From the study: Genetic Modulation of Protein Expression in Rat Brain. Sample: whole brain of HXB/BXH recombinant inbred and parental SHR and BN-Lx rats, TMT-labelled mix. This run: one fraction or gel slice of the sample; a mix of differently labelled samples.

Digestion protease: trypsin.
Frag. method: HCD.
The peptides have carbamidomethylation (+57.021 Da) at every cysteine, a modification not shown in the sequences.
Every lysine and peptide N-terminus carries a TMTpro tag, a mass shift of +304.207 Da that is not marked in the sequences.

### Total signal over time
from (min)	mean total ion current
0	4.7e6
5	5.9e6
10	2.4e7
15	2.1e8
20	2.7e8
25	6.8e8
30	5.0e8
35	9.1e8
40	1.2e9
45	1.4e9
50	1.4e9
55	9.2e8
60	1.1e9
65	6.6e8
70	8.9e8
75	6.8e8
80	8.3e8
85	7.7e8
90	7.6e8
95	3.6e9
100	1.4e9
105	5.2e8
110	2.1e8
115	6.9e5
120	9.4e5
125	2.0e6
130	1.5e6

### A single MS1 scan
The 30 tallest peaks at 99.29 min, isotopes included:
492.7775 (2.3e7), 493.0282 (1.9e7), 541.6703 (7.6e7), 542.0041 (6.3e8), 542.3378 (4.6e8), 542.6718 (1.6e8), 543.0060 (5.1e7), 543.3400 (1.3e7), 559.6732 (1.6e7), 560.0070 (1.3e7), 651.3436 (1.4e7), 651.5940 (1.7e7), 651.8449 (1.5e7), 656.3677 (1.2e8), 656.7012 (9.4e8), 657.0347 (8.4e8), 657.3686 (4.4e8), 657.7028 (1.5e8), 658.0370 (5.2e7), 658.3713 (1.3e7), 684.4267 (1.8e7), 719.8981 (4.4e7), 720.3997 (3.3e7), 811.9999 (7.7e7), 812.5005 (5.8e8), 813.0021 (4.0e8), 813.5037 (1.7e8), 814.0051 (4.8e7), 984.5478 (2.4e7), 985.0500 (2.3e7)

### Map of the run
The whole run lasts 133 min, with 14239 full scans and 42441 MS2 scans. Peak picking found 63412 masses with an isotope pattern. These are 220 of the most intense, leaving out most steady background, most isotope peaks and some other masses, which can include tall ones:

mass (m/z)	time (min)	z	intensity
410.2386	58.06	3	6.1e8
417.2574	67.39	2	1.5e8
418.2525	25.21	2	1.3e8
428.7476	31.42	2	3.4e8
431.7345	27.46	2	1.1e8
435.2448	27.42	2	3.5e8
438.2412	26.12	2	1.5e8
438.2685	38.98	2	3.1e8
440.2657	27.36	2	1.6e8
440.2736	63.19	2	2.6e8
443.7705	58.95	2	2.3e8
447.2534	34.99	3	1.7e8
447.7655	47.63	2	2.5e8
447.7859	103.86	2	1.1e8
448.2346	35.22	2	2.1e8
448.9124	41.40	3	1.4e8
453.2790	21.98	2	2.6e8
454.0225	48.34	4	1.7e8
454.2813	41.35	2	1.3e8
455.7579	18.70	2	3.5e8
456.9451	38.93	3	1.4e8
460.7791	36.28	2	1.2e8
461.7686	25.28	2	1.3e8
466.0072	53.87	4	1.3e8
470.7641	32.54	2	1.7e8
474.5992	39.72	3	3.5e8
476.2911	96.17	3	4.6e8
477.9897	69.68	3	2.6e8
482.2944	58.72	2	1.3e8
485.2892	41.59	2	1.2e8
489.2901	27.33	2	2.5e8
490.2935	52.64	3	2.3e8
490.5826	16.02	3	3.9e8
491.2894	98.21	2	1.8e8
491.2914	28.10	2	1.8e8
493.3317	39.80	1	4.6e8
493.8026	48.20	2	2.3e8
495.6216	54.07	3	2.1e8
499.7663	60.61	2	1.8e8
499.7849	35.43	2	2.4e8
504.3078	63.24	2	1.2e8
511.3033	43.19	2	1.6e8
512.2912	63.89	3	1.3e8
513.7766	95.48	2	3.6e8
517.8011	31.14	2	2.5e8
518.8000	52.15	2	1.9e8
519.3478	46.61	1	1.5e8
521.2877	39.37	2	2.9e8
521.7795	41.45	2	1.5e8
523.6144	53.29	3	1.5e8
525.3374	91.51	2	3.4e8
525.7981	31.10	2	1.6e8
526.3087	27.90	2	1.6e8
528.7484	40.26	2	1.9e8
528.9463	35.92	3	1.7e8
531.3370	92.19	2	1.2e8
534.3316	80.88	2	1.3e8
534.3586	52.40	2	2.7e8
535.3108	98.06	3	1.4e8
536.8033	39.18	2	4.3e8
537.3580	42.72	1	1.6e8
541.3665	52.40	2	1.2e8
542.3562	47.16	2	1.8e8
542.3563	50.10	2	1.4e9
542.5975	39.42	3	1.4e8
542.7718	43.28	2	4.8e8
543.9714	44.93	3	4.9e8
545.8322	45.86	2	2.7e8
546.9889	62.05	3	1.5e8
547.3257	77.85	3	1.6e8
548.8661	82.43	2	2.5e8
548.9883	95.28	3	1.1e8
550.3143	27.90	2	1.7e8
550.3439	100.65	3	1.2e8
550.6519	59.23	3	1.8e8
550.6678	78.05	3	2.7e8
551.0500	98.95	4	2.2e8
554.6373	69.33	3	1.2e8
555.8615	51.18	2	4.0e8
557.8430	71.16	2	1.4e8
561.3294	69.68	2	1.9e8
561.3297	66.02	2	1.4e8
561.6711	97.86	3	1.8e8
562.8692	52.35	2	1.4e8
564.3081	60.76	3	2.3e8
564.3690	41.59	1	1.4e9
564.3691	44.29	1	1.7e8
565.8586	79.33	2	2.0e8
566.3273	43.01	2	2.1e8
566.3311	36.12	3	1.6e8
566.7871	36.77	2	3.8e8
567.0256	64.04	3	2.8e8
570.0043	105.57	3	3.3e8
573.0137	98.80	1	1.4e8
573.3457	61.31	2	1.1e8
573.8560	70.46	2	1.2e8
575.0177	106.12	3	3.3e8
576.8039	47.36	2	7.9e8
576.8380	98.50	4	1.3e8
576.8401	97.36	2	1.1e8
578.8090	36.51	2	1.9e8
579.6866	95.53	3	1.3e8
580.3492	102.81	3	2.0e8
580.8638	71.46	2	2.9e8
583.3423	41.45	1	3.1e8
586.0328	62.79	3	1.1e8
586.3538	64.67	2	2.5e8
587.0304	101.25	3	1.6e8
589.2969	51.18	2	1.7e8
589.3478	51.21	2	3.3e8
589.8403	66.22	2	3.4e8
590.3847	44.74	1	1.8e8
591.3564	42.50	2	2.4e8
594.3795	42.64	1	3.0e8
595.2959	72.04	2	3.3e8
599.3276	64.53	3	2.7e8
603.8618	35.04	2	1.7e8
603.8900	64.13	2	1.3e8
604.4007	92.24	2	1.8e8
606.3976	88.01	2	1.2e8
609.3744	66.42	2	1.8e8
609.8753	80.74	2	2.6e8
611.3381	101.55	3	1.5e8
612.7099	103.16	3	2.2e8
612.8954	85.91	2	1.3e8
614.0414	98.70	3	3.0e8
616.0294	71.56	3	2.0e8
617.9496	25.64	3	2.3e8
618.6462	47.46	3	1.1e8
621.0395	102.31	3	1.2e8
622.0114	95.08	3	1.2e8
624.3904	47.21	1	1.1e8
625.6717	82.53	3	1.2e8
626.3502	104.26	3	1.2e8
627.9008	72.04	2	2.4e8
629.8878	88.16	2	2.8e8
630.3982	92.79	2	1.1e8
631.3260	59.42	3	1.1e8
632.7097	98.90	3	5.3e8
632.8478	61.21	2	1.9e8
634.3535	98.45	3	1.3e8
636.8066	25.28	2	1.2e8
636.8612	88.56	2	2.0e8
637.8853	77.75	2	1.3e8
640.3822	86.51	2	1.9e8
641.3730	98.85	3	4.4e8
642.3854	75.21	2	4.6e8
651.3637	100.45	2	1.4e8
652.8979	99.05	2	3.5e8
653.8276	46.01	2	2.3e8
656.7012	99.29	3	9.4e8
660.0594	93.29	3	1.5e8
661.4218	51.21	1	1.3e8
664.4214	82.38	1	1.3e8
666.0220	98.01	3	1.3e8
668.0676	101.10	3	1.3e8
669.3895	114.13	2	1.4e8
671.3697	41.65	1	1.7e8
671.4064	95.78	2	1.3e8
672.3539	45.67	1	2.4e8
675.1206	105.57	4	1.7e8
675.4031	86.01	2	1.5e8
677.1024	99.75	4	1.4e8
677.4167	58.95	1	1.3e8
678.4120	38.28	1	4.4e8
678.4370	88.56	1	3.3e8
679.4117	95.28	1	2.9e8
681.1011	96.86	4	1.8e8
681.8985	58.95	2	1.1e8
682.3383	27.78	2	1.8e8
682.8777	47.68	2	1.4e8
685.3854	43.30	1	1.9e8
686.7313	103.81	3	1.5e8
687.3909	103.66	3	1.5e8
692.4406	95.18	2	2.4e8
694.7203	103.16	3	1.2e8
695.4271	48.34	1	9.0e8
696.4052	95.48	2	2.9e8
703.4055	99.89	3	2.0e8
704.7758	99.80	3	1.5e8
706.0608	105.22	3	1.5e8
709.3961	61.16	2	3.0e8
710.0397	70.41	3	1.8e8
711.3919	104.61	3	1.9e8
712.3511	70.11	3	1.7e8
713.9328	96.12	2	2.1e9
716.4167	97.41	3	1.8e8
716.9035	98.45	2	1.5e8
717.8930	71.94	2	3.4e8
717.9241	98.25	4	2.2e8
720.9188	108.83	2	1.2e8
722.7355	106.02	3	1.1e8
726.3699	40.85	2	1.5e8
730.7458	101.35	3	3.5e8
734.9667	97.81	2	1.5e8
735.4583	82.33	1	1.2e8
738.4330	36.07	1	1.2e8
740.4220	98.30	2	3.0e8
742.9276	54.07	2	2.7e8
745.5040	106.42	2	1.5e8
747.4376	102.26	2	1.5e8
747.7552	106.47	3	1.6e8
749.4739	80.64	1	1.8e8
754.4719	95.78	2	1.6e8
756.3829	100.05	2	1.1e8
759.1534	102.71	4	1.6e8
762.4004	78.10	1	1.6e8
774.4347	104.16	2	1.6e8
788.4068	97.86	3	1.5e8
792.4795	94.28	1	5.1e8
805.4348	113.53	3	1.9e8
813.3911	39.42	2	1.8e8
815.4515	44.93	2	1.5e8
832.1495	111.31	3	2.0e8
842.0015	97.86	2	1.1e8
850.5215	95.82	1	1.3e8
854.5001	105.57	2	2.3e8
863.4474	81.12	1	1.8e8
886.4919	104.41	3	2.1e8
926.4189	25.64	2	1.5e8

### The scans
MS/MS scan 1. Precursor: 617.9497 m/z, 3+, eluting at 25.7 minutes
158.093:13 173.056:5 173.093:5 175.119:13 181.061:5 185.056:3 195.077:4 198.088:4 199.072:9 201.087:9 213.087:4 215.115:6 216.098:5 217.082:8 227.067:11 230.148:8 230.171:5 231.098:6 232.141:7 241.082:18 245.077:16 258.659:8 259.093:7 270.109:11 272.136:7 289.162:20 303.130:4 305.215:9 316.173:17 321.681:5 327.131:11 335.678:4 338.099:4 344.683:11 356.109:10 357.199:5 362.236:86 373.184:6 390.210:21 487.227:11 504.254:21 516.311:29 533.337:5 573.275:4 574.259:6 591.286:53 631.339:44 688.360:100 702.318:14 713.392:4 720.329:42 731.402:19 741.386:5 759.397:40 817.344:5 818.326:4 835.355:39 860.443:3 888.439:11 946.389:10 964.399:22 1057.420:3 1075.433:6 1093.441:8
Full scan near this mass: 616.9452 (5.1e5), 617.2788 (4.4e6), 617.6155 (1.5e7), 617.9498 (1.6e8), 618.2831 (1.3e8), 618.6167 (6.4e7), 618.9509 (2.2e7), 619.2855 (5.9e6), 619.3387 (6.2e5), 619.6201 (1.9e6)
Shortlist:
#1 GPGDGAEEDESNTGGR [confident]
Source protein: Cell cycle exit and neuronal differentiation protein 1 (Cend1, Q5FVI4)
Peak labels:
688.360: b5
362.236: b1
591.286: y6
631.339: b4
720.329: y7
759.397: b6
835.355: y8
516.311: b3
964.399: y9
390.210: y4
504.254: y5
289.162: y3
731.402: a6
241.082: internal-EE-H2O
245.077: internal-ED
702.318: y7-H2O
175.119: y1
158.093: y1-NH3
888.439: b7
270.109: internal-PGD
227.067: internal-ED-H2O
327.131: internal-PGDG
487.227: y5-NH3
946.389: y9-H2O
199.072: internal-ES-H2O
305.215: tag ion
201.087: internal-AE
1093.441: y10
217.082: internal-ES
272.136: y3-NH3
259.093: internal-EE
232.141: y2
373.184: y4-NH3
574.259: y6-NH3
1075.433: y10-H2O
215.115: y2-NH3
231.098: internal-EE-CO
741.386: b6-H2O
817.344: y8-H2O
173.093: internal-AE-CO
173.056: internal-GD
216.098: internal-NT
573.275: y6-H2O
198.088: internal-NT-H2O
818.326: y8-NH3
303.130: internal-SNT
860.443: a7

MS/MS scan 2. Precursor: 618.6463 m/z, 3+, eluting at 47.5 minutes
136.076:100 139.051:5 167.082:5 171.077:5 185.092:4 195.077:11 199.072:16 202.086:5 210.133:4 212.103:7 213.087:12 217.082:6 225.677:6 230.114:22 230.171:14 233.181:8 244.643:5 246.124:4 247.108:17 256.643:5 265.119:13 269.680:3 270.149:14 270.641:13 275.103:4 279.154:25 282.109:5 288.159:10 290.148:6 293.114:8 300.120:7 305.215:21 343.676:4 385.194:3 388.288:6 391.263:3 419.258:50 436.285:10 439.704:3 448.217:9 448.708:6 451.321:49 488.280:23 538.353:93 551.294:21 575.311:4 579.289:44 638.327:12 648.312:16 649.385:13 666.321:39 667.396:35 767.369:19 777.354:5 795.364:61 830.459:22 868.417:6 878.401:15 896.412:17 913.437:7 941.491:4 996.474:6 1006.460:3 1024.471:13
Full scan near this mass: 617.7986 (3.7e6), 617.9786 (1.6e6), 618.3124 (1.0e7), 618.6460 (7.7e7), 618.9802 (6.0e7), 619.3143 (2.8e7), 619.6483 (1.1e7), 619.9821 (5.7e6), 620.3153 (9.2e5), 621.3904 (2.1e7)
Shortlist:
#1 NCSETQYESK [confident]
Source protein: 14-3-3 protein gamma (Ywhag, P61983)
Peak labels:
136.076: immonium Y
538.353: y2
795.364: b4
419.258: b1
451.321: y1
579.289: b2
666.321: b3
667.396: y3
230.114: internal-TQ
830.459: y4
305.215: tag ion
551.294: a2
767.369: a4
896.412: b5
199.072: internal-SE-H2O
648.312: b3-H2O
878.401: b5-H2O
649.385: y3-H2O
265.119: internal-YE-CO
1024.471: b6
638.327: y8²⁺
293.114: internal-YE
212.103: internal-TQ-H2O
217.082: internal-SE
868.417: a5
996.474: a6
777.354: b4-H2O
275.103: internal-YE-H2O
941.491: y5-NH3
391.263: a1
1006.460: b6-H2O
269.680: y2²⁺

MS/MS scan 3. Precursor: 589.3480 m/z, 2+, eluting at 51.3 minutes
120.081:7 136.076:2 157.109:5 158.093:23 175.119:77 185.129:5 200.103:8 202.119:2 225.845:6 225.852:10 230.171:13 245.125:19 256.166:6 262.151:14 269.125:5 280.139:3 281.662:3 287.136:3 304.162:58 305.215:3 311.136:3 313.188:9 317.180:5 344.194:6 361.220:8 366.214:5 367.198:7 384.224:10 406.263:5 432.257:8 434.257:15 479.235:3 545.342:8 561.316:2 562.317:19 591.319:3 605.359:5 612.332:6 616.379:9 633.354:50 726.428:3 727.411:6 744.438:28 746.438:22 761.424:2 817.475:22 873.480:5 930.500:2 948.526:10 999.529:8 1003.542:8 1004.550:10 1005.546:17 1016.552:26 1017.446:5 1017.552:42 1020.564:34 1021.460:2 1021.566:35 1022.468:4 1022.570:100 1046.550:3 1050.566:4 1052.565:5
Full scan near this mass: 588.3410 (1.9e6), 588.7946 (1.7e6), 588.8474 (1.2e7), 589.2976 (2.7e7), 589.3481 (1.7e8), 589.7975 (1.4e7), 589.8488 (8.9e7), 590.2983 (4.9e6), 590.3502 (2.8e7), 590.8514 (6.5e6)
Shortlist:
#1 EQALAVSR [confident]
Source protein: V-type proton ATPase subunit B, brain isoform (Atp6v1b2, P62815)
Peak labels:
175.119: y1
633.354: b3
744.438: y7
158.093: y1-NH3
746.438: b4
817.475: b5
562.317: b2
245.125: y2-NH3
434.257: b1
262.151: y2
384.224: internal-QALA
313.188: internal-QAL
616.379: y6
432.257: y4
361.220: y3
200.103: internal-QA
545.342: y5
256.166: internal-ALA
344.194: y3-NH3
727.411: y7-NH3
157.109: y1-H2O
185.129: internal-AL
406.263: a1
605.359: a3
726.428: y7-H2O
305.215: tag ion

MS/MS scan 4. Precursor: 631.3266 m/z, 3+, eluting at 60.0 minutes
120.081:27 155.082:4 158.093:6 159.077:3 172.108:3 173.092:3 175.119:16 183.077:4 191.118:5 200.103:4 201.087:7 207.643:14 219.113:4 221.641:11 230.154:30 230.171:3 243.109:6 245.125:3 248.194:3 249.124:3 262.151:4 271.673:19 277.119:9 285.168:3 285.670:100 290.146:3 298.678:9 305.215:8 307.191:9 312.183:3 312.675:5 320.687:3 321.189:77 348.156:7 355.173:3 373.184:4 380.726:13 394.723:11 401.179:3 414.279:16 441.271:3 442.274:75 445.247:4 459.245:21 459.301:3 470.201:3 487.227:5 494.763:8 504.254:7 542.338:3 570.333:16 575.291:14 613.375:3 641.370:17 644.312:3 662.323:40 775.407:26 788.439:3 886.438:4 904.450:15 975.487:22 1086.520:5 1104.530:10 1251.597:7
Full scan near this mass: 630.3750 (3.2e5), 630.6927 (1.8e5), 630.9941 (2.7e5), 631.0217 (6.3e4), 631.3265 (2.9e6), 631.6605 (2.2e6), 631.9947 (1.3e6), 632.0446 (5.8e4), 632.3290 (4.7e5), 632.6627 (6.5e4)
Shortlist:
#1 HQAFEAELSANQSR [confident]
Source protein: Spectrin alpha chain, non-erythrocytic 1 (Sptan1, P16086)
Peak labels:
285.670: b2²⁺
321.189: b3²⁺
442.274: b1
662.323: y6
120.081: immonium F
775.407: y7
975.487: y9
459.245: b5²⁺
641.370: b3
570.333: b2
175.119: y1
414.279: a1
904.450: y8
575.291: y5
221.641: b1²⁺
394.723: b4²⁺
1104.530: y10
277.119: internal-FE
305.215: tag ion
494.763: b6²⁺
504.254: y4
201.087: internal-EA
348.156: internal-AFE
1251.597: y11
243.109: internal-NQ
158.093: y1-NH3
191.118: internal-AF-CO
1086.520: y10-H2O
312.675: b3-NH3²⁺
487.227: y4-NH3
373.184: y3-NH3
886.438: y8-H2O
183.077: internal-EA-H2O
200.103: internal-QA
219.113: internal-AF
262.151: y2
788.439: b4
245.125: y2-NH3
613.375: a3
249.124: internal-FE-CO
173.092: internal-EA-CO
312.183: b3-H2O²⁺
172.108: internal-QA-CO
542.338: a2
644.312: y6-H2O
159.077: internal-SA
401.179: internal-SANQ

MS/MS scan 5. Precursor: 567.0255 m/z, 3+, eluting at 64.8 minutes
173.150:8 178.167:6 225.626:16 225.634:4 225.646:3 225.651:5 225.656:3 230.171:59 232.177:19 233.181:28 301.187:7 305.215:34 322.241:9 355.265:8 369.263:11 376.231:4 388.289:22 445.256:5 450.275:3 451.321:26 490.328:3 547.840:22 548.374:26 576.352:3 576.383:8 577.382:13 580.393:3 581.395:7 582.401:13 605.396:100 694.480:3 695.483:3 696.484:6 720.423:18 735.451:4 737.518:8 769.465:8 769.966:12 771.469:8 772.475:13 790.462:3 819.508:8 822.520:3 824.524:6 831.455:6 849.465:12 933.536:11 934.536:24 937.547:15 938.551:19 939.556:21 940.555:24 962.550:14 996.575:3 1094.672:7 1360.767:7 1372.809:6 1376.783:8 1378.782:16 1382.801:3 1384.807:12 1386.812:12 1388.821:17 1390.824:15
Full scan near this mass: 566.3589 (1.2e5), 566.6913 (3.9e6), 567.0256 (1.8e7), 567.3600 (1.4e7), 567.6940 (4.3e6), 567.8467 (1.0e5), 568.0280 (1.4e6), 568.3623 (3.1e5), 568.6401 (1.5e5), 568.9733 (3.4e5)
Shortlist:
#1 KLEDGPK [confident]
Source protein: Elongation factor 1-alpha 1 (Eef1a1, P62630)
Peak labels:
605.396: y3
305.215: tag ion
451.321: y1
548.374: y2
547.840: b4²⁺
720.423: y4
962.550: y6
849.465: y5
369.263: b1²⁺
737.518: b1
1094.672: b4
831.455: y5-H2O
490.328: b3²⁺
576.352: b5²⁺

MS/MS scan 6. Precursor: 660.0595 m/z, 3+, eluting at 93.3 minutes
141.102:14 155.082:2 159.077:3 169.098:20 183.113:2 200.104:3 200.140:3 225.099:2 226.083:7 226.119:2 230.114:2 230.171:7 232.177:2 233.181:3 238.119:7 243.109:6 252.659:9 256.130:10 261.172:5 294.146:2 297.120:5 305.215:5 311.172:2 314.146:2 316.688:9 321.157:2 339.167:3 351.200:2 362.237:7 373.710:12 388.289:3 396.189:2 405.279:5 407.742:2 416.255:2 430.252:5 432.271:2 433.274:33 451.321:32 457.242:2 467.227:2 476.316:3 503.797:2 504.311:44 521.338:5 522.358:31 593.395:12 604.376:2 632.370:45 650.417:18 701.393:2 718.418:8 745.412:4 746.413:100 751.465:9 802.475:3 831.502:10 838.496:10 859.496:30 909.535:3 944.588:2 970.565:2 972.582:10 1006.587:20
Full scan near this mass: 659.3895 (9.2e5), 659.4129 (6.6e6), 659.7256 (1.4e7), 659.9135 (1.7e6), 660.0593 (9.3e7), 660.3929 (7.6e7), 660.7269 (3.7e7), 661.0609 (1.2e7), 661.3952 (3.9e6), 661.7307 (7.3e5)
Shortlist:
#1 GAAQNIIPASTGAAK [confident]
Source protein: Glyceraldehyde-3-phosphate dehydrogenase (Gapdh, P04797)
Peak labels:
746.413: b5
632.370: b4
504.311: b3
433.274: b2
451.321: y1
522.358: y2
859.496: b6
169.098: internal-PA
1006.587: y8
650.417: y4
141.102: internal-PA-CO
593.395: y3
972.582: b7
831.502: a6
256.130: internal-PAS
838.496: y6
751.465: y5
718.418: a5
362.237: b1
238.119: internal-PAS-H2O
243.109: internal-QN
305.215: tag ion
405.279: a2
909.535: y7
200.104: internal-AQ
476.316: a3
159.077: internal-AS
503.797: y8²⁺
230.114: internal-TGA
604.376: a4
314.146: internal-AQN
944.588: a7

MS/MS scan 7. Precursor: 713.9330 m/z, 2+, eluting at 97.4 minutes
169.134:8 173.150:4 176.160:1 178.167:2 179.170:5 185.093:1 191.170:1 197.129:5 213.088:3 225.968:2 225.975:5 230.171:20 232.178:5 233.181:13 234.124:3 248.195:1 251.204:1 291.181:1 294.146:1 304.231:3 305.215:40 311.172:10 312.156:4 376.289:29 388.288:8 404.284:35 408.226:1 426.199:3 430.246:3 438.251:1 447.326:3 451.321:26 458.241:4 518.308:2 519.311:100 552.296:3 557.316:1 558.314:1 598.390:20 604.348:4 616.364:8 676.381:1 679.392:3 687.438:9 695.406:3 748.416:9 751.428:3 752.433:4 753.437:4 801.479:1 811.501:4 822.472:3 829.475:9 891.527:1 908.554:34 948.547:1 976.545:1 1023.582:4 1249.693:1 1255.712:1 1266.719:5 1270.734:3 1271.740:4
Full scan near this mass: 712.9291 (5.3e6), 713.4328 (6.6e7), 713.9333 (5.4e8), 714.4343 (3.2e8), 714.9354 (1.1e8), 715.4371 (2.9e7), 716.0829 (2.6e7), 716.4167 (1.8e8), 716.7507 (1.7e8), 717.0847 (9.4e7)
Shortlist:
#1 VDPVNFK [probable]
Source protein: Hemoglobin subunit alpha-1/2 (Hba1, P01946) (or a close relative)
Peak labels:
519.311: b2
305.215: tag ion
404.284: b1
908.554: y5
376.289: a1
451.321: y1
598.390: y2
311.172: internal-PVN
829.475: b5
169.134: internal-PV-CO
616.364: b3
197.129: internal-PV
312.156: internal-DPV
811.501: y4
1023.582: y6
458.241: internal-PVNF
695.406: y3-NH3
426.199: internal-DPVN
213.088: internal-DP
801.479: a5
948.547: a6
185.093: internal-DP-CO
976.545: b6
891.527: y5-NH3

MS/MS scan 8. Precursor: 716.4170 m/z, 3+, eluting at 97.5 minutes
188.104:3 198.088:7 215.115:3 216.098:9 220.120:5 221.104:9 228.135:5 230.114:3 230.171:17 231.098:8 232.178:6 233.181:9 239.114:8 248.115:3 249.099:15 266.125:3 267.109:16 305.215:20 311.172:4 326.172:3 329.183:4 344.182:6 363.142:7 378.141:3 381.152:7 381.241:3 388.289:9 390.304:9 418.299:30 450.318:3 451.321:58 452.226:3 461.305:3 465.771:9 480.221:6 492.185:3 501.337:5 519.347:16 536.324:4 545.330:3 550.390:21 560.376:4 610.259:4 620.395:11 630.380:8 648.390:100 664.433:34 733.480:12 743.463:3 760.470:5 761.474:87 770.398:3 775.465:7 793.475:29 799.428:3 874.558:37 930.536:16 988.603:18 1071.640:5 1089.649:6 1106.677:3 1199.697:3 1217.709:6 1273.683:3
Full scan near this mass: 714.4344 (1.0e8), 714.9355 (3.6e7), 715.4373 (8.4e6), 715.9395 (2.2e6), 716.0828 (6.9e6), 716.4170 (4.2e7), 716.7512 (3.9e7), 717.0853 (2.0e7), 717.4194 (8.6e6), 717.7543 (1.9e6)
Shortlist:
#1 LTEIINTQHENVK [confident]
Source protein: Glycerol-3-phosphate dehydrogenase [NAD(+)], cytoplasmic (Gpd1, O35077)
Peak labels:
648.390: b3
761.474: b4
451.321: y1
874.558: b5
664.433: y3
418.299: b1
793.475: y4
550.390: y2
305.215: tag ion
988.603: b6
519.347: b2
267.109: internal-HE
930.536: y5
249.099: internal-HE-H2O
733.480: a4
620.395: a3
216.098: internal-NT
390.304: a1
465.771: y5²⁺
239.114: internal-HE-CO
630.380: b3-H2O
231.098: internal-TE
381.152: internal-HEN
363.142: internal-HEN-H2O
775.465: y4-H2O
198.088: internal-NT-H2O
480.221: internal-HENV
1217.709: b8
344.182: internal-TEI
1089.649: b7
228.135: internal-IN
1071.640: b7-H2O
501.337: b2-H2O
311.172: internal-INT-H2O
329.183: internal-INT
266.125: internal-QH
1199.697: b8-H2O
799.428: b11²⁺
743.463: b4-H2O
230.114: internal-TQ
188.104: internal-NT-CO
326.172: internal-TEI-H2O
1273.683: y8

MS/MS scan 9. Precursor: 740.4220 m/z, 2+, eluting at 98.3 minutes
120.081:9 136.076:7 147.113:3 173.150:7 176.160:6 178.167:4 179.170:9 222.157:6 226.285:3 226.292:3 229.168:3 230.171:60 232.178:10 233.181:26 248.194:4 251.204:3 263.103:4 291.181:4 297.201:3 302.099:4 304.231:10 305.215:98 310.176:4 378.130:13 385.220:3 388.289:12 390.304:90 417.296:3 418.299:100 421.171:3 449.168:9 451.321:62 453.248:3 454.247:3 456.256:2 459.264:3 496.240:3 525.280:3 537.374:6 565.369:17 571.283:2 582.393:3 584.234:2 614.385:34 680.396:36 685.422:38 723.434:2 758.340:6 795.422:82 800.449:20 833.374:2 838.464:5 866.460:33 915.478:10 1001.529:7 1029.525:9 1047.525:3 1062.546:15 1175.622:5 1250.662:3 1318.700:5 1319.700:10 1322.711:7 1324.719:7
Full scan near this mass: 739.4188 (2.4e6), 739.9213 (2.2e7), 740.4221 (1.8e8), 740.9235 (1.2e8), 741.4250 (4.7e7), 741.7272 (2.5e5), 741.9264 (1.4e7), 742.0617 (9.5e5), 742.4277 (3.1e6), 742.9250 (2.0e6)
Shortlist:
#1 IFDDAYK [confident]
Source protein: Vesicle-fusing ATPase (Nsf, Q9QUL6)
Peak labels:
418.299: b1
305.215: tag ion
390.304: a1
795.422: b4
451.321: y1
685.422: y3
680.396: b3
614.385: y2
866.460: b5
800.449: y4
565.369: b2
1062.546: y6
378.130: internal-FDD
915.478: y5
449.168: internal-FDDA
1029.525: b6
120.081: immonium F
136.076: immonium Y
1001.529: a6
537.374: a2
838.464: a5
302.099: internal-DDA
263.103: internal-FD

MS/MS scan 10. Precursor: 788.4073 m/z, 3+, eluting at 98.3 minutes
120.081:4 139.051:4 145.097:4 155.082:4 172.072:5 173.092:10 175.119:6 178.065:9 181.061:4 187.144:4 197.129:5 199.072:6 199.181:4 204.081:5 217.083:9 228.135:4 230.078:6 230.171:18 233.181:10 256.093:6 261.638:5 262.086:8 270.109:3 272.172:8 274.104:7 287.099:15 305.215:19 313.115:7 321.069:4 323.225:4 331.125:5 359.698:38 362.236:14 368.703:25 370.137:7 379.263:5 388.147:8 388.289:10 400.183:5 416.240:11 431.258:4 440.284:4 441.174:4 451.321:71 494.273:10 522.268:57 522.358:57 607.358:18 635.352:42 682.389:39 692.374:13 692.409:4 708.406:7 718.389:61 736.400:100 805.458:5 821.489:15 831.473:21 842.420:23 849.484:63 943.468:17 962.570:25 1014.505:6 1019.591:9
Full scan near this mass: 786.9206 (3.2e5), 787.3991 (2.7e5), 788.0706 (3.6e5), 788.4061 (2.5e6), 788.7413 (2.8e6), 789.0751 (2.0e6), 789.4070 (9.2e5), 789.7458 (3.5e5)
Shortlist:
#1 GCITIIGGGDTATCCAK [confident]
Source protein: Phosphoglycerate kinase 1 (Pgk1, P16617)
Peak labels:
736.400: b4
451.321: y1
849.484: b5
718.389: b4-H2O
522.358: y2
522.268: b2
635.352: b3
682.389: y3
962.570: b6
842.420: y4
831.473: b5-H2O
305.215: tag ion
607.358: a3
943.468: y5
821.489: a5
287.099: internal-GGGD
362.236: b1
494.273: a2
173.092: internal-TA
217.083: internal-DT
1019.591: b7
262.086: internal-TC
274.104: internal-GDT
708.406: a4
1014.505: y6
256.093: internal-GDT-H2O
230.078: internal-GGD
199.072: internal-DT-H2O
331.125: internal-GGDT
172.072: internal-GGG
145.097: internal-TA-CO
321.069: internal-CC
155.082: internal-TA-H2O
228.135: internal-IGG

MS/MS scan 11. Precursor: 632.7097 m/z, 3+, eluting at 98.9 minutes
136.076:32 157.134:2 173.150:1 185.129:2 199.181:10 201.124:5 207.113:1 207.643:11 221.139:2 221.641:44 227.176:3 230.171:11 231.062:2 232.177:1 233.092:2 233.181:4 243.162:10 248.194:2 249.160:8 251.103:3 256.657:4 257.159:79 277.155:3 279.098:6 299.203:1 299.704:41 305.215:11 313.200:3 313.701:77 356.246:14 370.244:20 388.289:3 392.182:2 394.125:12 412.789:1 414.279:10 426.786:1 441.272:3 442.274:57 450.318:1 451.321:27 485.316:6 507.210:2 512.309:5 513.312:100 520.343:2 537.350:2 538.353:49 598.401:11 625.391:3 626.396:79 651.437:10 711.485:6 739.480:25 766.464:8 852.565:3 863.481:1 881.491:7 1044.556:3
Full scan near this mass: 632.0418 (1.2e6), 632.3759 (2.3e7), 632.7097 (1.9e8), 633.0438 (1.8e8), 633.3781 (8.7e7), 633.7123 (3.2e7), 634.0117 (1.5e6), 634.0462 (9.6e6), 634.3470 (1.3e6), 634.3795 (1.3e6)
Shortlist:
#1 HALIIYDDLSK [confident]
Source protein: ATP synthase F(1) complex subunit alpha, mitochondrial (Atp5f1a, P15999)
Peak labels:
513.312: b2
626.396: b3
257.159: b2²⁺
313.701: b3²⁺
442.274: b1
538.353: y2
221.641: b1²⁺
136.076: immonium Y
451.321: y1
739.480: b4
370.244: b4²⁺
394.125: internal-YDD
598.401: a3
305.215: tag ion
199.181: internal-LI-CO
651.437: y3
414.279: a1
766.464: y4
249.160: internal-IY-CO
881.491: y5
485.316: a2
711.485: a4
279.098: internal-YD
201.124: internal-LS
852.565: b5
227.176: internal-LI
1044.556: y6
251.103: internal-YD-CO
277.155: internal-IY
392.182: internal-IYD
231.062: internal-DD
157.134: internal-AL-CO
185.129: internal-AL
520.343: y2-H2O
507.210: internal-IYDD
863.481: y5-H2O
426.786: b5²⁺

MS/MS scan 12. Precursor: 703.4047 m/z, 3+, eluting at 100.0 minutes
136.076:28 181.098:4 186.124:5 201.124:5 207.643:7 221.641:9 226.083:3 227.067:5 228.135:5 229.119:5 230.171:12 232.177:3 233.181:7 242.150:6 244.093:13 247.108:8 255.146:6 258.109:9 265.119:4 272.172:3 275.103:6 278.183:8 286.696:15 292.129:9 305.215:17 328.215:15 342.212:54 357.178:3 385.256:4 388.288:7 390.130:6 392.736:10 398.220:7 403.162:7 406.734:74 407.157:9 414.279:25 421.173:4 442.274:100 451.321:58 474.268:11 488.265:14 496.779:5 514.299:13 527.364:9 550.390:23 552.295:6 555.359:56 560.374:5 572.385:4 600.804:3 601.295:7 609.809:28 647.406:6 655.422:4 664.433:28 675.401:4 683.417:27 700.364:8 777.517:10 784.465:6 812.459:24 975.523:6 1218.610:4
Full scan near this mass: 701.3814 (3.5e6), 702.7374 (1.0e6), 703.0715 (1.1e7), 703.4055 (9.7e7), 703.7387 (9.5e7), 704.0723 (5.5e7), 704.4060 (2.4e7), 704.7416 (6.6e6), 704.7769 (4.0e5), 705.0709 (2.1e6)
Shortlist:
#1 HLQEYQDLLNVK [confident]
Source protein: Glial fibrillary acidic protein (Gfap, P47819)
Peak labels:
442.274: b1
406.734: b4²⁺
451.321: y1
555.359: b2
342.212: b3²⁺
609.809: b7²⁺
664.433: y3
136.076: immonium Y
683.417: b3
414.279: a1
812.459: b4
550.390: y2
305.215: tag ion
488.265: b5²⁺
244.093: internal-QD
777.517: y4
527.364: a2
221.641: b1²⁺
407.157: internal-YQD
258.109: internal-QE
292.129: internal-YQ
278.183: b2²⁺
601.295: b7-NH3²⁺
398.220: b4-NH3²⁺
403.162: internal-QEY-H2O
552.295: b6²⁺
242.150: internal-LQ
975.523: b5
784.465: a4
647.406: y3-NH3
228.135: internal-LN
201.124: internal-DL-CO
229.119: internal-DL
655.422: a3
421.173: internal-QEY
1218.610: b7
357.178: internal-QDL
600.804: b7-H2O²⁺

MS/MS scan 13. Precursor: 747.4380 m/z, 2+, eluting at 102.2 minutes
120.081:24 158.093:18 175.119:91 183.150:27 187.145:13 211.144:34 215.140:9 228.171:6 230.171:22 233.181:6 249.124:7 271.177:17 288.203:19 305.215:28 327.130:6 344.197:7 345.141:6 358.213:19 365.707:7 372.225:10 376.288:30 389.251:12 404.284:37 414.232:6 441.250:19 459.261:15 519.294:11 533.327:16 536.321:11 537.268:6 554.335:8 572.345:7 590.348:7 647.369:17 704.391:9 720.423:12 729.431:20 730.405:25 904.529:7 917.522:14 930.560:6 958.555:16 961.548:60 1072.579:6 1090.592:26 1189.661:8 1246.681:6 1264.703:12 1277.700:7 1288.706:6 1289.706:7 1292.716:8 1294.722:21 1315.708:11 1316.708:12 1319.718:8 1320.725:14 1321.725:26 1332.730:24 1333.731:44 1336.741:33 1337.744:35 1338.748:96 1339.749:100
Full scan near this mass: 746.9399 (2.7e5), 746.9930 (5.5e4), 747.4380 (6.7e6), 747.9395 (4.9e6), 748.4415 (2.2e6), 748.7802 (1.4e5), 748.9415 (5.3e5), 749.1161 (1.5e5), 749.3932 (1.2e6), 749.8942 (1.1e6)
Shortlist:
#1 VEGGTPLFTLR [confident]
Source protein: Dihydrolipoyllysine-residue succinyltransferase component of 2-oxoglutarate dehydrogenase complex, mitochondrial (Dlst, Q01205)
Peak labels:
175.119: y1
961.548: y9
404.284: b1
376.288: a1
305.215: tag ion
1090.592: y10
730.405: b5-H2O
120.081: immonium F
729.431: y6-NH3
288.203: y2
358.213: internal-PLF
158.093: y1-NH3
271.177: y2-NH3
647.369: b4
958.555: b7
533.327: b2
459.261: internal-TPLF
389.251: y3
536.321: y4
519.294: y4-NH3
372.225: y3-NH3
590.348: b3
904.529: y8
572.345: internal-PLFTL
345.141: internal-EGGT
930.560: a7
1072.579: y10-H2O

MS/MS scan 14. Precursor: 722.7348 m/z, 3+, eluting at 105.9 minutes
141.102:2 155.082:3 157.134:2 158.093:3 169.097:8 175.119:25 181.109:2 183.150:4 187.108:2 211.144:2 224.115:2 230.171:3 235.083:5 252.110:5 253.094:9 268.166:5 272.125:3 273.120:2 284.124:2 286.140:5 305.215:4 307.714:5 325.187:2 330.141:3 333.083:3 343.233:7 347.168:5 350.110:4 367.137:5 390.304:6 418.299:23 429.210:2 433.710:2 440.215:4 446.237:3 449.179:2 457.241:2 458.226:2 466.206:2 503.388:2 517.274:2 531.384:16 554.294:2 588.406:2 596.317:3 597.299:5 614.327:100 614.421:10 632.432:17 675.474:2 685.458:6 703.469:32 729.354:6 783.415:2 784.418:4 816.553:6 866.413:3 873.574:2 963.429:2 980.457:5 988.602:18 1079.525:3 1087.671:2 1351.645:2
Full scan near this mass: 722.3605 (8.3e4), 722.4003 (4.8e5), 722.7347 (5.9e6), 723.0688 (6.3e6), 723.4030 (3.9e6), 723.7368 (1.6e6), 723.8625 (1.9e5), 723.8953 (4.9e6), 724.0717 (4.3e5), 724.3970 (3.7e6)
Shortlist:
#1 LITAIGDVVNHDPAVGDR [confident]
Source protein: Glycogen phosphorylase, muscle form (Pygm, P09812)
Peak labels:
614.327: y6
703.469: b4
175.119: y1
418.299: b1
988.602: b7
632.432: b3
531.384: b2
614.421: b3-H2O
253.094: internal-HD
169.097: internal-PA
816.553: b5
390.304: a1
729.354: y7
685.458: b4-H2O
980.457: y9
367.137: internal-NHD
252.110: internal-NH
268.166: internal-PAV
286.140: internal-IGD
597.299: y6-NH3
347.168: y3
305.215: tag ion
440.215: internal-PAVGD
158.093: y1-NH3
1079.525: y10
330.141: y3-NH3
866.413: y8
596.317: y6-H2O
446.237: y4
272.125: internal-GDV
675.474: a4
1087.671: b8
284.124: internal-DPA
517.274: y5
466.206: internal-VNHD
429.210: y4-NH3
873.574: b6
503.388: a2
141.102: internal-PA-CO
325.187: internal-PAVG
963.429: y9-NH3
273.120: y2-NH3
224.115: internal-NH-CO
433.710: y8²⁺

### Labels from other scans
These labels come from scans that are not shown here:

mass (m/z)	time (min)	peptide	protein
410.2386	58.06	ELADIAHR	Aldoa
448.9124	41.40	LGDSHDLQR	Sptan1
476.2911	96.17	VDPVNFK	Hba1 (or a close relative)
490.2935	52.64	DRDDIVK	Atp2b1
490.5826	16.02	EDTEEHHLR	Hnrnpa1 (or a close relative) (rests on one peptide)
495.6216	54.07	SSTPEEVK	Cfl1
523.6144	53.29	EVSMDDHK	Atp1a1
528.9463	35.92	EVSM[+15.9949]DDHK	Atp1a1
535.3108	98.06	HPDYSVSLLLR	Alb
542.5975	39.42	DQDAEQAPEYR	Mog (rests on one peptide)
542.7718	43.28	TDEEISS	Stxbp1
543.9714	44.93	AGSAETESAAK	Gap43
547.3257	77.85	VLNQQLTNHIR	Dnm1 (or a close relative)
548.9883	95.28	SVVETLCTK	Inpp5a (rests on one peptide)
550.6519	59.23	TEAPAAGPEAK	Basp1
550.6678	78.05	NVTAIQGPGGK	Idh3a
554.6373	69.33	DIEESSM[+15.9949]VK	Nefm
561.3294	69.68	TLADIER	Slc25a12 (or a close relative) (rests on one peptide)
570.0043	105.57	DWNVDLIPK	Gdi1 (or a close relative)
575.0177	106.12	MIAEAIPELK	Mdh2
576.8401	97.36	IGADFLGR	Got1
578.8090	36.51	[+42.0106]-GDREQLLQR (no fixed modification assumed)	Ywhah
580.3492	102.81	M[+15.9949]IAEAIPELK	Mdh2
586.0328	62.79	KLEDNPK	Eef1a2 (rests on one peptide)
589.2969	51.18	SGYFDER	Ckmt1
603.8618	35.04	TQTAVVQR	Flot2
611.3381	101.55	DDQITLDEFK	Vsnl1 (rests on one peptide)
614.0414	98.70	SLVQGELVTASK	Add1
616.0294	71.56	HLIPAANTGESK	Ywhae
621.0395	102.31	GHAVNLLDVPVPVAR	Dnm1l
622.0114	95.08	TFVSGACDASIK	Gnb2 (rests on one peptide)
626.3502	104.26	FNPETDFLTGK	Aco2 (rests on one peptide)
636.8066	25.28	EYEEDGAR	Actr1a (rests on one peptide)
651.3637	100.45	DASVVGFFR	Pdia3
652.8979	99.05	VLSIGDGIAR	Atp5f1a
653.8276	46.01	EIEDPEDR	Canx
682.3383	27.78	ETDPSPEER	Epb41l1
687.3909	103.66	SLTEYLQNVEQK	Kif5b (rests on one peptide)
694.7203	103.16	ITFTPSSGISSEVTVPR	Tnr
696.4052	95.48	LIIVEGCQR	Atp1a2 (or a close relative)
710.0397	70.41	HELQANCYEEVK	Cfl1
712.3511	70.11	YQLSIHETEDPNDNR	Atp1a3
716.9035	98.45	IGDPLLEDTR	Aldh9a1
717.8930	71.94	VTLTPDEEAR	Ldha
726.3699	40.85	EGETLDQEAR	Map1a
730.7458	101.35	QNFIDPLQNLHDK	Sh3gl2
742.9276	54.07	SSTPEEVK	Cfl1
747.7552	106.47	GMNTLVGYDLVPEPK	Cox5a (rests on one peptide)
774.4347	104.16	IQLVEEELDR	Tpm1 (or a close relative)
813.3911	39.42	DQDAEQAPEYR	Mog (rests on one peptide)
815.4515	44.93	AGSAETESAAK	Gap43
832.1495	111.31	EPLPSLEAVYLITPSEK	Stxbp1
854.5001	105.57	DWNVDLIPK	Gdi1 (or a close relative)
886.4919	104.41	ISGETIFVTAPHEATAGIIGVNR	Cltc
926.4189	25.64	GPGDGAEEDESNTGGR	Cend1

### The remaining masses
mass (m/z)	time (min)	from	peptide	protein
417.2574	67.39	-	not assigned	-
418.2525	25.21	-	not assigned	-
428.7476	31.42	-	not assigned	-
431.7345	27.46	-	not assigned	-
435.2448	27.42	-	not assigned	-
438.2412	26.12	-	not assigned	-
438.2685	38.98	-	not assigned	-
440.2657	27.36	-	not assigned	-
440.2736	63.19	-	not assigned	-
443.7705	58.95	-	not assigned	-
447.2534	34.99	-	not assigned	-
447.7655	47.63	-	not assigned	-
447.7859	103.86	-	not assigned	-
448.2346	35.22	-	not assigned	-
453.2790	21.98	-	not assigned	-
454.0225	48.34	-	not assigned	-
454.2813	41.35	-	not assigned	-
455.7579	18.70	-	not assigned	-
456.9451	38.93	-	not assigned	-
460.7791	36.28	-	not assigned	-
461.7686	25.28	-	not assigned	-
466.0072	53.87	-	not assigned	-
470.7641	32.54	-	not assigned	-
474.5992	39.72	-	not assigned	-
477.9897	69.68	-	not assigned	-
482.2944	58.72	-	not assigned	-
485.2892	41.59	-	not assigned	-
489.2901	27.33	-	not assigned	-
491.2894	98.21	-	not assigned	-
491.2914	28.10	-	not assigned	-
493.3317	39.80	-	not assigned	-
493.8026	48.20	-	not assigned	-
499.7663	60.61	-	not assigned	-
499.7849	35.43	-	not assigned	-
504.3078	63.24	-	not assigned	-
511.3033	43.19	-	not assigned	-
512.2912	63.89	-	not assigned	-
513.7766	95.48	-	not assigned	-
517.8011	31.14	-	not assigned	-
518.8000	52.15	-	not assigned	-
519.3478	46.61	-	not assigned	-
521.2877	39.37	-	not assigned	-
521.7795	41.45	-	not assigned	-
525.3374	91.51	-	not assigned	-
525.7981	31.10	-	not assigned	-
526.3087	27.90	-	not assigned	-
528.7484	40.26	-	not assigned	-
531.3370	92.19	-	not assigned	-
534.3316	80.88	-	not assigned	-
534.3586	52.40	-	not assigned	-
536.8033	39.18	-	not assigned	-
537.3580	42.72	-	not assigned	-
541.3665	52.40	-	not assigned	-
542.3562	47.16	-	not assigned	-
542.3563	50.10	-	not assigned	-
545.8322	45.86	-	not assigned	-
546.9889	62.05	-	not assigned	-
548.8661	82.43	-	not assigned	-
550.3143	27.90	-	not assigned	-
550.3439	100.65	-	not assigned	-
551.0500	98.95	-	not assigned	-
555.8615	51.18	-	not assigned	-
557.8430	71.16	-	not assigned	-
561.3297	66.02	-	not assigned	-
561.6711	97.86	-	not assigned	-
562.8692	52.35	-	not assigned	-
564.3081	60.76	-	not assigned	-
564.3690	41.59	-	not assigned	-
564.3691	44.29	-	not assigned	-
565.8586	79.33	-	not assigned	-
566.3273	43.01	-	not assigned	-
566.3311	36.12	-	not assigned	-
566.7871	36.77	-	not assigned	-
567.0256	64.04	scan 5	KLEDGPK	Eef1a1
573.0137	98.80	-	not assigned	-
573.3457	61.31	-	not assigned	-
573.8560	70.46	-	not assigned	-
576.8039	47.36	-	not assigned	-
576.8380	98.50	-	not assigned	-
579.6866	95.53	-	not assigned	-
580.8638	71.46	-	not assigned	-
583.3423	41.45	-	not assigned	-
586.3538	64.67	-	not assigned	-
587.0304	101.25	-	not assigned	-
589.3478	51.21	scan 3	EQALAVSR	Atp6v1b2
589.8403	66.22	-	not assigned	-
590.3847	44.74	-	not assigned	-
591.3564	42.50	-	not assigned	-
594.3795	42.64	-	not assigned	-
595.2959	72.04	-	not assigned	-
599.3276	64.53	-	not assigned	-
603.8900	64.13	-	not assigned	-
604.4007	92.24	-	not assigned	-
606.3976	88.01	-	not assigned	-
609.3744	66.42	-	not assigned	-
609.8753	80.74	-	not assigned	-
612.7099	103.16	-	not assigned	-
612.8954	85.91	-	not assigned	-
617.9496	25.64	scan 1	GPGDGAEEDESNTGGR	Cend1
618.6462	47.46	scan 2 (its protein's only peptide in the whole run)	NCSETQYESK	Ywhag (rests on one peptide)
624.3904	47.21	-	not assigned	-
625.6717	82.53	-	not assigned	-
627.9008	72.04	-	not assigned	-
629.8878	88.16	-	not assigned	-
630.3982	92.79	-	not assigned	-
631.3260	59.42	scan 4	HQAFEAELSANQSR	Sptan1
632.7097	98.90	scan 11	HALIIYDDLSK	Atp5f1a
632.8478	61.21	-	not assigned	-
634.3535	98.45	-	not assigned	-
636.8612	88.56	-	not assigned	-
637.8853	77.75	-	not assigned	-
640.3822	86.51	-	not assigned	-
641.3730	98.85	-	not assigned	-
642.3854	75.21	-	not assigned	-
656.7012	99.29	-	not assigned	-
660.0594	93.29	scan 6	GAAQNIIPASTGAAK	Gapdh
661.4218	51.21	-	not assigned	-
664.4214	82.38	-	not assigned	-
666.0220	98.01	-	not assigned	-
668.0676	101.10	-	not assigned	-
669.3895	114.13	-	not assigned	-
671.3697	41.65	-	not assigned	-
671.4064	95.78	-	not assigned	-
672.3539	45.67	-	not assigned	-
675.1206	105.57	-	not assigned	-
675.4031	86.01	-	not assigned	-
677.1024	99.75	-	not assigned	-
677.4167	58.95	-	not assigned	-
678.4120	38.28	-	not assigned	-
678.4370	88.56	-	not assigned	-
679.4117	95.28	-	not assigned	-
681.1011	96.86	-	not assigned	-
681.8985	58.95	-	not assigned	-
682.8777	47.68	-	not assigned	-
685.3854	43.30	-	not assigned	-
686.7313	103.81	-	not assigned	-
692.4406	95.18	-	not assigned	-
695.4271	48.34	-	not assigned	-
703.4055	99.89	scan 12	HLQEYQDLLNVK	Gfap
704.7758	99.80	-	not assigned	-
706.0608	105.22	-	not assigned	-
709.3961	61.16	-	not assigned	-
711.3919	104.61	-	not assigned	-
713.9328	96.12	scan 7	VDPVNFK	Hba1 (or a close relative)
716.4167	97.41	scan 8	LTEIINTQHENVK	Gpd1
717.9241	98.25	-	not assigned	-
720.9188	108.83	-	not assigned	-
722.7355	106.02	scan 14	LITAIGDVVNHDPAVGDR	Pygm
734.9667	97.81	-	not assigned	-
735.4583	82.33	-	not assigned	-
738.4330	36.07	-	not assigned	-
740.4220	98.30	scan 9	IFDDAYK	Nsf
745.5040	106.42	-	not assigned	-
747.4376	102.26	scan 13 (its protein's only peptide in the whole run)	VEGGTPLFTLR	Dlst (rests on one peptide)
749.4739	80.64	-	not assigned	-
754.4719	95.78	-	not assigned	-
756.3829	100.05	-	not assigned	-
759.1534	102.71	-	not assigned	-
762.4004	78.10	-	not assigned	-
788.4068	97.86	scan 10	GCITIIGGGDTATCCAK	Pgk1
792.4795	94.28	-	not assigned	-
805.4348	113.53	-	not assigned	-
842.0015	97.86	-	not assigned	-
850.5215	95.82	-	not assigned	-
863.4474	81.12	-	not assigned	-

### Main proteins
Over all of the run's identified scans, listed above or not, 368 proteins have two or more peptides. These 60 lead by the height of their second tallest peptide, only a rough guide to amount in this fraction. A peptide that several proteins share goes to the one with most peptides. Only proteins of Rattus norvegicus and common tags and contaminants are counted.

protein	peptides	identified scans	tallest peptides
ATP synthase F(1) complex subunit alpha, mitochondrial (Atp5f1a, P15999)	5	10	5.3e8 3.5e8 1.6e7
Vesicle-fusing ATPase (Nsf, Q9QUL6)	5	13	3.0e8 2.9e8 1.4e7
Cell cycle exit and neuronal differentiation protein 1 (Cend1, Q5FVI4)	2	27	2.8e8 2.3e8
Syntaxin-binding protein 1 (Stxbp1, P61765)	3	7	4.8e8 2.0e8 6.4e6
Cofilin-1 (Cfl1, P45592)	3	19	2.7e8 1.8e8 4.0e7
Spectrin alpha chain, non-erythrocytic 1 (Sptan1, P16086)	11	40	1.4e8 1.1e8 8.7e7
Clathrin heavy chain 1 (Cltc, P11442)	6	30	2.1e8 1.1e8 5.3e7
Plasma membrane calcium-transporting ATPase 1 (Atp2b1, P11505)	5	21	2.3e8 1.0e8 3.2e7
L-lactate dehydrogenase A chain (Ldha, P04642)	3	12	3.4e8 1.0e8 9.5e5
Brain acid soluble protein 1 (Basp1, Q05175)	2	11	1.8e8 1.0e8
Hemoglobin subunit alpha-1/2 (Hba1, P01946)	3	17	2.1e9 8.6e7 1.9e6
Sodium/potassium-transporting ATPase subunit alpha-2 (Atp1a2, P06686)	5	16	2.9e8 8.3e7 4.7e7
Malate dehydrogenase, mitochondrial (Mdh2, P04636)	2	19	3.3e8 8.1e7
4-trimethylaminobutyraldehyde dehydrogenase (Aldh9a1, Q9JLJ3)	4	7	1.5e8 7.8e7 1.3e6
Tubulin beta-2A chain (Tubb2a, P85108) (or a close relative)	4	34	1.1e8 7.6e7 3.5e6
Sodium/potassium-transporting ATPase subunit alpha-3 (Atp1a3, P06687)	4	12	1.7e8 7.1e7 1.6e7
Myelin basic protein (Mbp, P02688)	3	23	1.1e9 6.9e7 1.2e7
Endoplasmic reticulum chaperone BiP (Hspa5, P06761)	4	8	9.7e7 6.4e7 1.2e7
Protein disulfide-isomerase A3 (Pdia3, P11598)	3	9	1.4e8 6.3e7 1.2e7
Isoform 4 of Tropomyosin alpha-1 chain (Tpm1, P04692-4) (or a close relative)	3	5	1.6e8 6.2e7 6.0e5
Microtubule-associated protein 2 (Map2, P15146)	13	31	8.5e7 6.0e7 3.8e7
Clathrin light chain B (Cltb, P08082)	2	9	7.3e7 5.9e7
Actin, cytoplasmic 2 (Actg1, P63259) (or a close relative)	7	11	5.0e8 5.7e7 1.9e7
Alpha-adducin (Add1, Q63028)	3	7	3.0e8 5.7e7 3.2e6
Clathrin light chain A (Clta, P08081)	2	4	6.0e7 5.6e7
14-3-3 protein eta (Ywhah, P68511)	3	67	1.9e8 5.0e7 1.0e7
Spectrin beta chain, non-erythrocytic 2 (Sptbn2, Q9QWN8)	5	12	9.5e7 4.6e7 2.0e7
Glycogen phosphorylase, muscle form (Pygm, P09812)	3	8	1.1e8 4.6e7 6.1e6
Reticulon-3 (Rtn3, Q6RJR6)	2	2	4.6e7 4.3e7
Cytoplasmic dynein 1 heavy chain 1 (Dync1h1, P38650)	8	16	5.5e7 4.1e7 2.4e7
Lamin-B1 (Lmnb1, P70615)	2	8	4.9e7 4.1e7
Neurofilament medium polypeptide (Nefm, P12839)	3	42	1.2e8 3.7e7 5.9e6
Guanine nucleotide-binding protein G(i) subunit alpha-1 (Gnai1, P10824)	2	5	5.4e7 3.6e7
Calcium/calmodulin-dependent protein kinase type II subunit alpha (Camk2a, P11275)	3	8	4.0e7 3.4e7 1.2e7
Plectin (Plec, P30427)	5	8	1.1e8 3.2e7 2.3e6
Hemoglobin subunit beta-1 (Hbb, P02091)	4	7	4.9e7 3.1e7 5.0e6
Neuronal pentraxin receptor (Nptxr, O35764)	2	4	4.7e7 3.1e7
Fructose-bisphosphate aldolase C (Aldoc, P09117)	4	18	4.2e7 3.0e7 1.4e7
Pyruvate carboxylase, mitochondrial (Pc, P52873)	4	10	4.6e7 2.7e7 1.0e7
Hexokinase-1 (Hk1, P05708)	4	9	9.8e7 2.6e7 1.2e7
Flotillin-2 (Flot2, Q9Z2S9)	2	6	1.7e8 2.6e7
Aspartate aminotransferase, cytoplasmic (Got1, P13221)	3	6	1.1e8 2.5e7 1.3e6
Glycerol-3-phosphate dehydrogenase [NAD(+)], cytoplasmic (Gpd1, O35077)	2	5	1.8e8 2.5e7
Microtubule-associated protein 1A (Map1a, P34926)	4	12	1.5e8 2.4e7 1.8e6
Myosin-9 (Myh9, Q62812)	5	11	7.9e7 2.4e7 4.0e6
Unconventional myosin-Va (Myo5a, Q9QYF3)	4	8	2.5e7 2.2e7 3.0e6
Erythrocyte membrane protein band 4.1-like 3 (Epb41l3, A0A8I6AAL7)	2	8	7.5e7 2.1e7
Endophilin-A2 (Sh3gl1, O35964)	2	3	2.5e7 2.1e7
Heat shock protein HSP 90-alpha (Hsp90aa1, P82995)	2	10	7.6e7 2.0e7
Sodium/potassium-transporting ATPase subunit beta-2 (Atp1b2, P13638)	2	9	9.3e7 2.0e7
Alpha-1-inhibitor 3 (A1i3, P14046) (or a close relative)	4	6	2.6e7 1.9e7 5.1e6
T-complex protein 1 subunit gamma (Cct3, Q6P502)	3	5	4.2e7 1.9e7 2.9e6
Dynamin-like GTPase OPA1, mitochondrial (Opa1, Q2TA68)	3	4	2.3e7 1.9e7 8.4e5
Sodium- and chloride-dependent GABA transporter 3 (Slc6a11, P31647)	3	4	8.7e7 1.9e7 3.7e6
ADP/ATP translocase 2 (Slc25a5, Q09073)	2	3	2.5e7 1.9e7
14-3-3 protein epsilon (Ywhae, P62260)	5	20	2.0e8 1.7e7 2.1e6
Sorting nexin-5 (Snx5, B1H267)	2	4	2.2e7 1.7e7
Alanine--tRNA ligase, cytoplasmic (Aars1, P50475)	2	3	3.0e7 1.7e7
Actin-related protein 2 (Actr2, Q5M7U6)	2	2	3.9e7 1.6e7
Histone H2B type 1 (Q00715)	3	8	1.0e8 1.5e7 5.6e6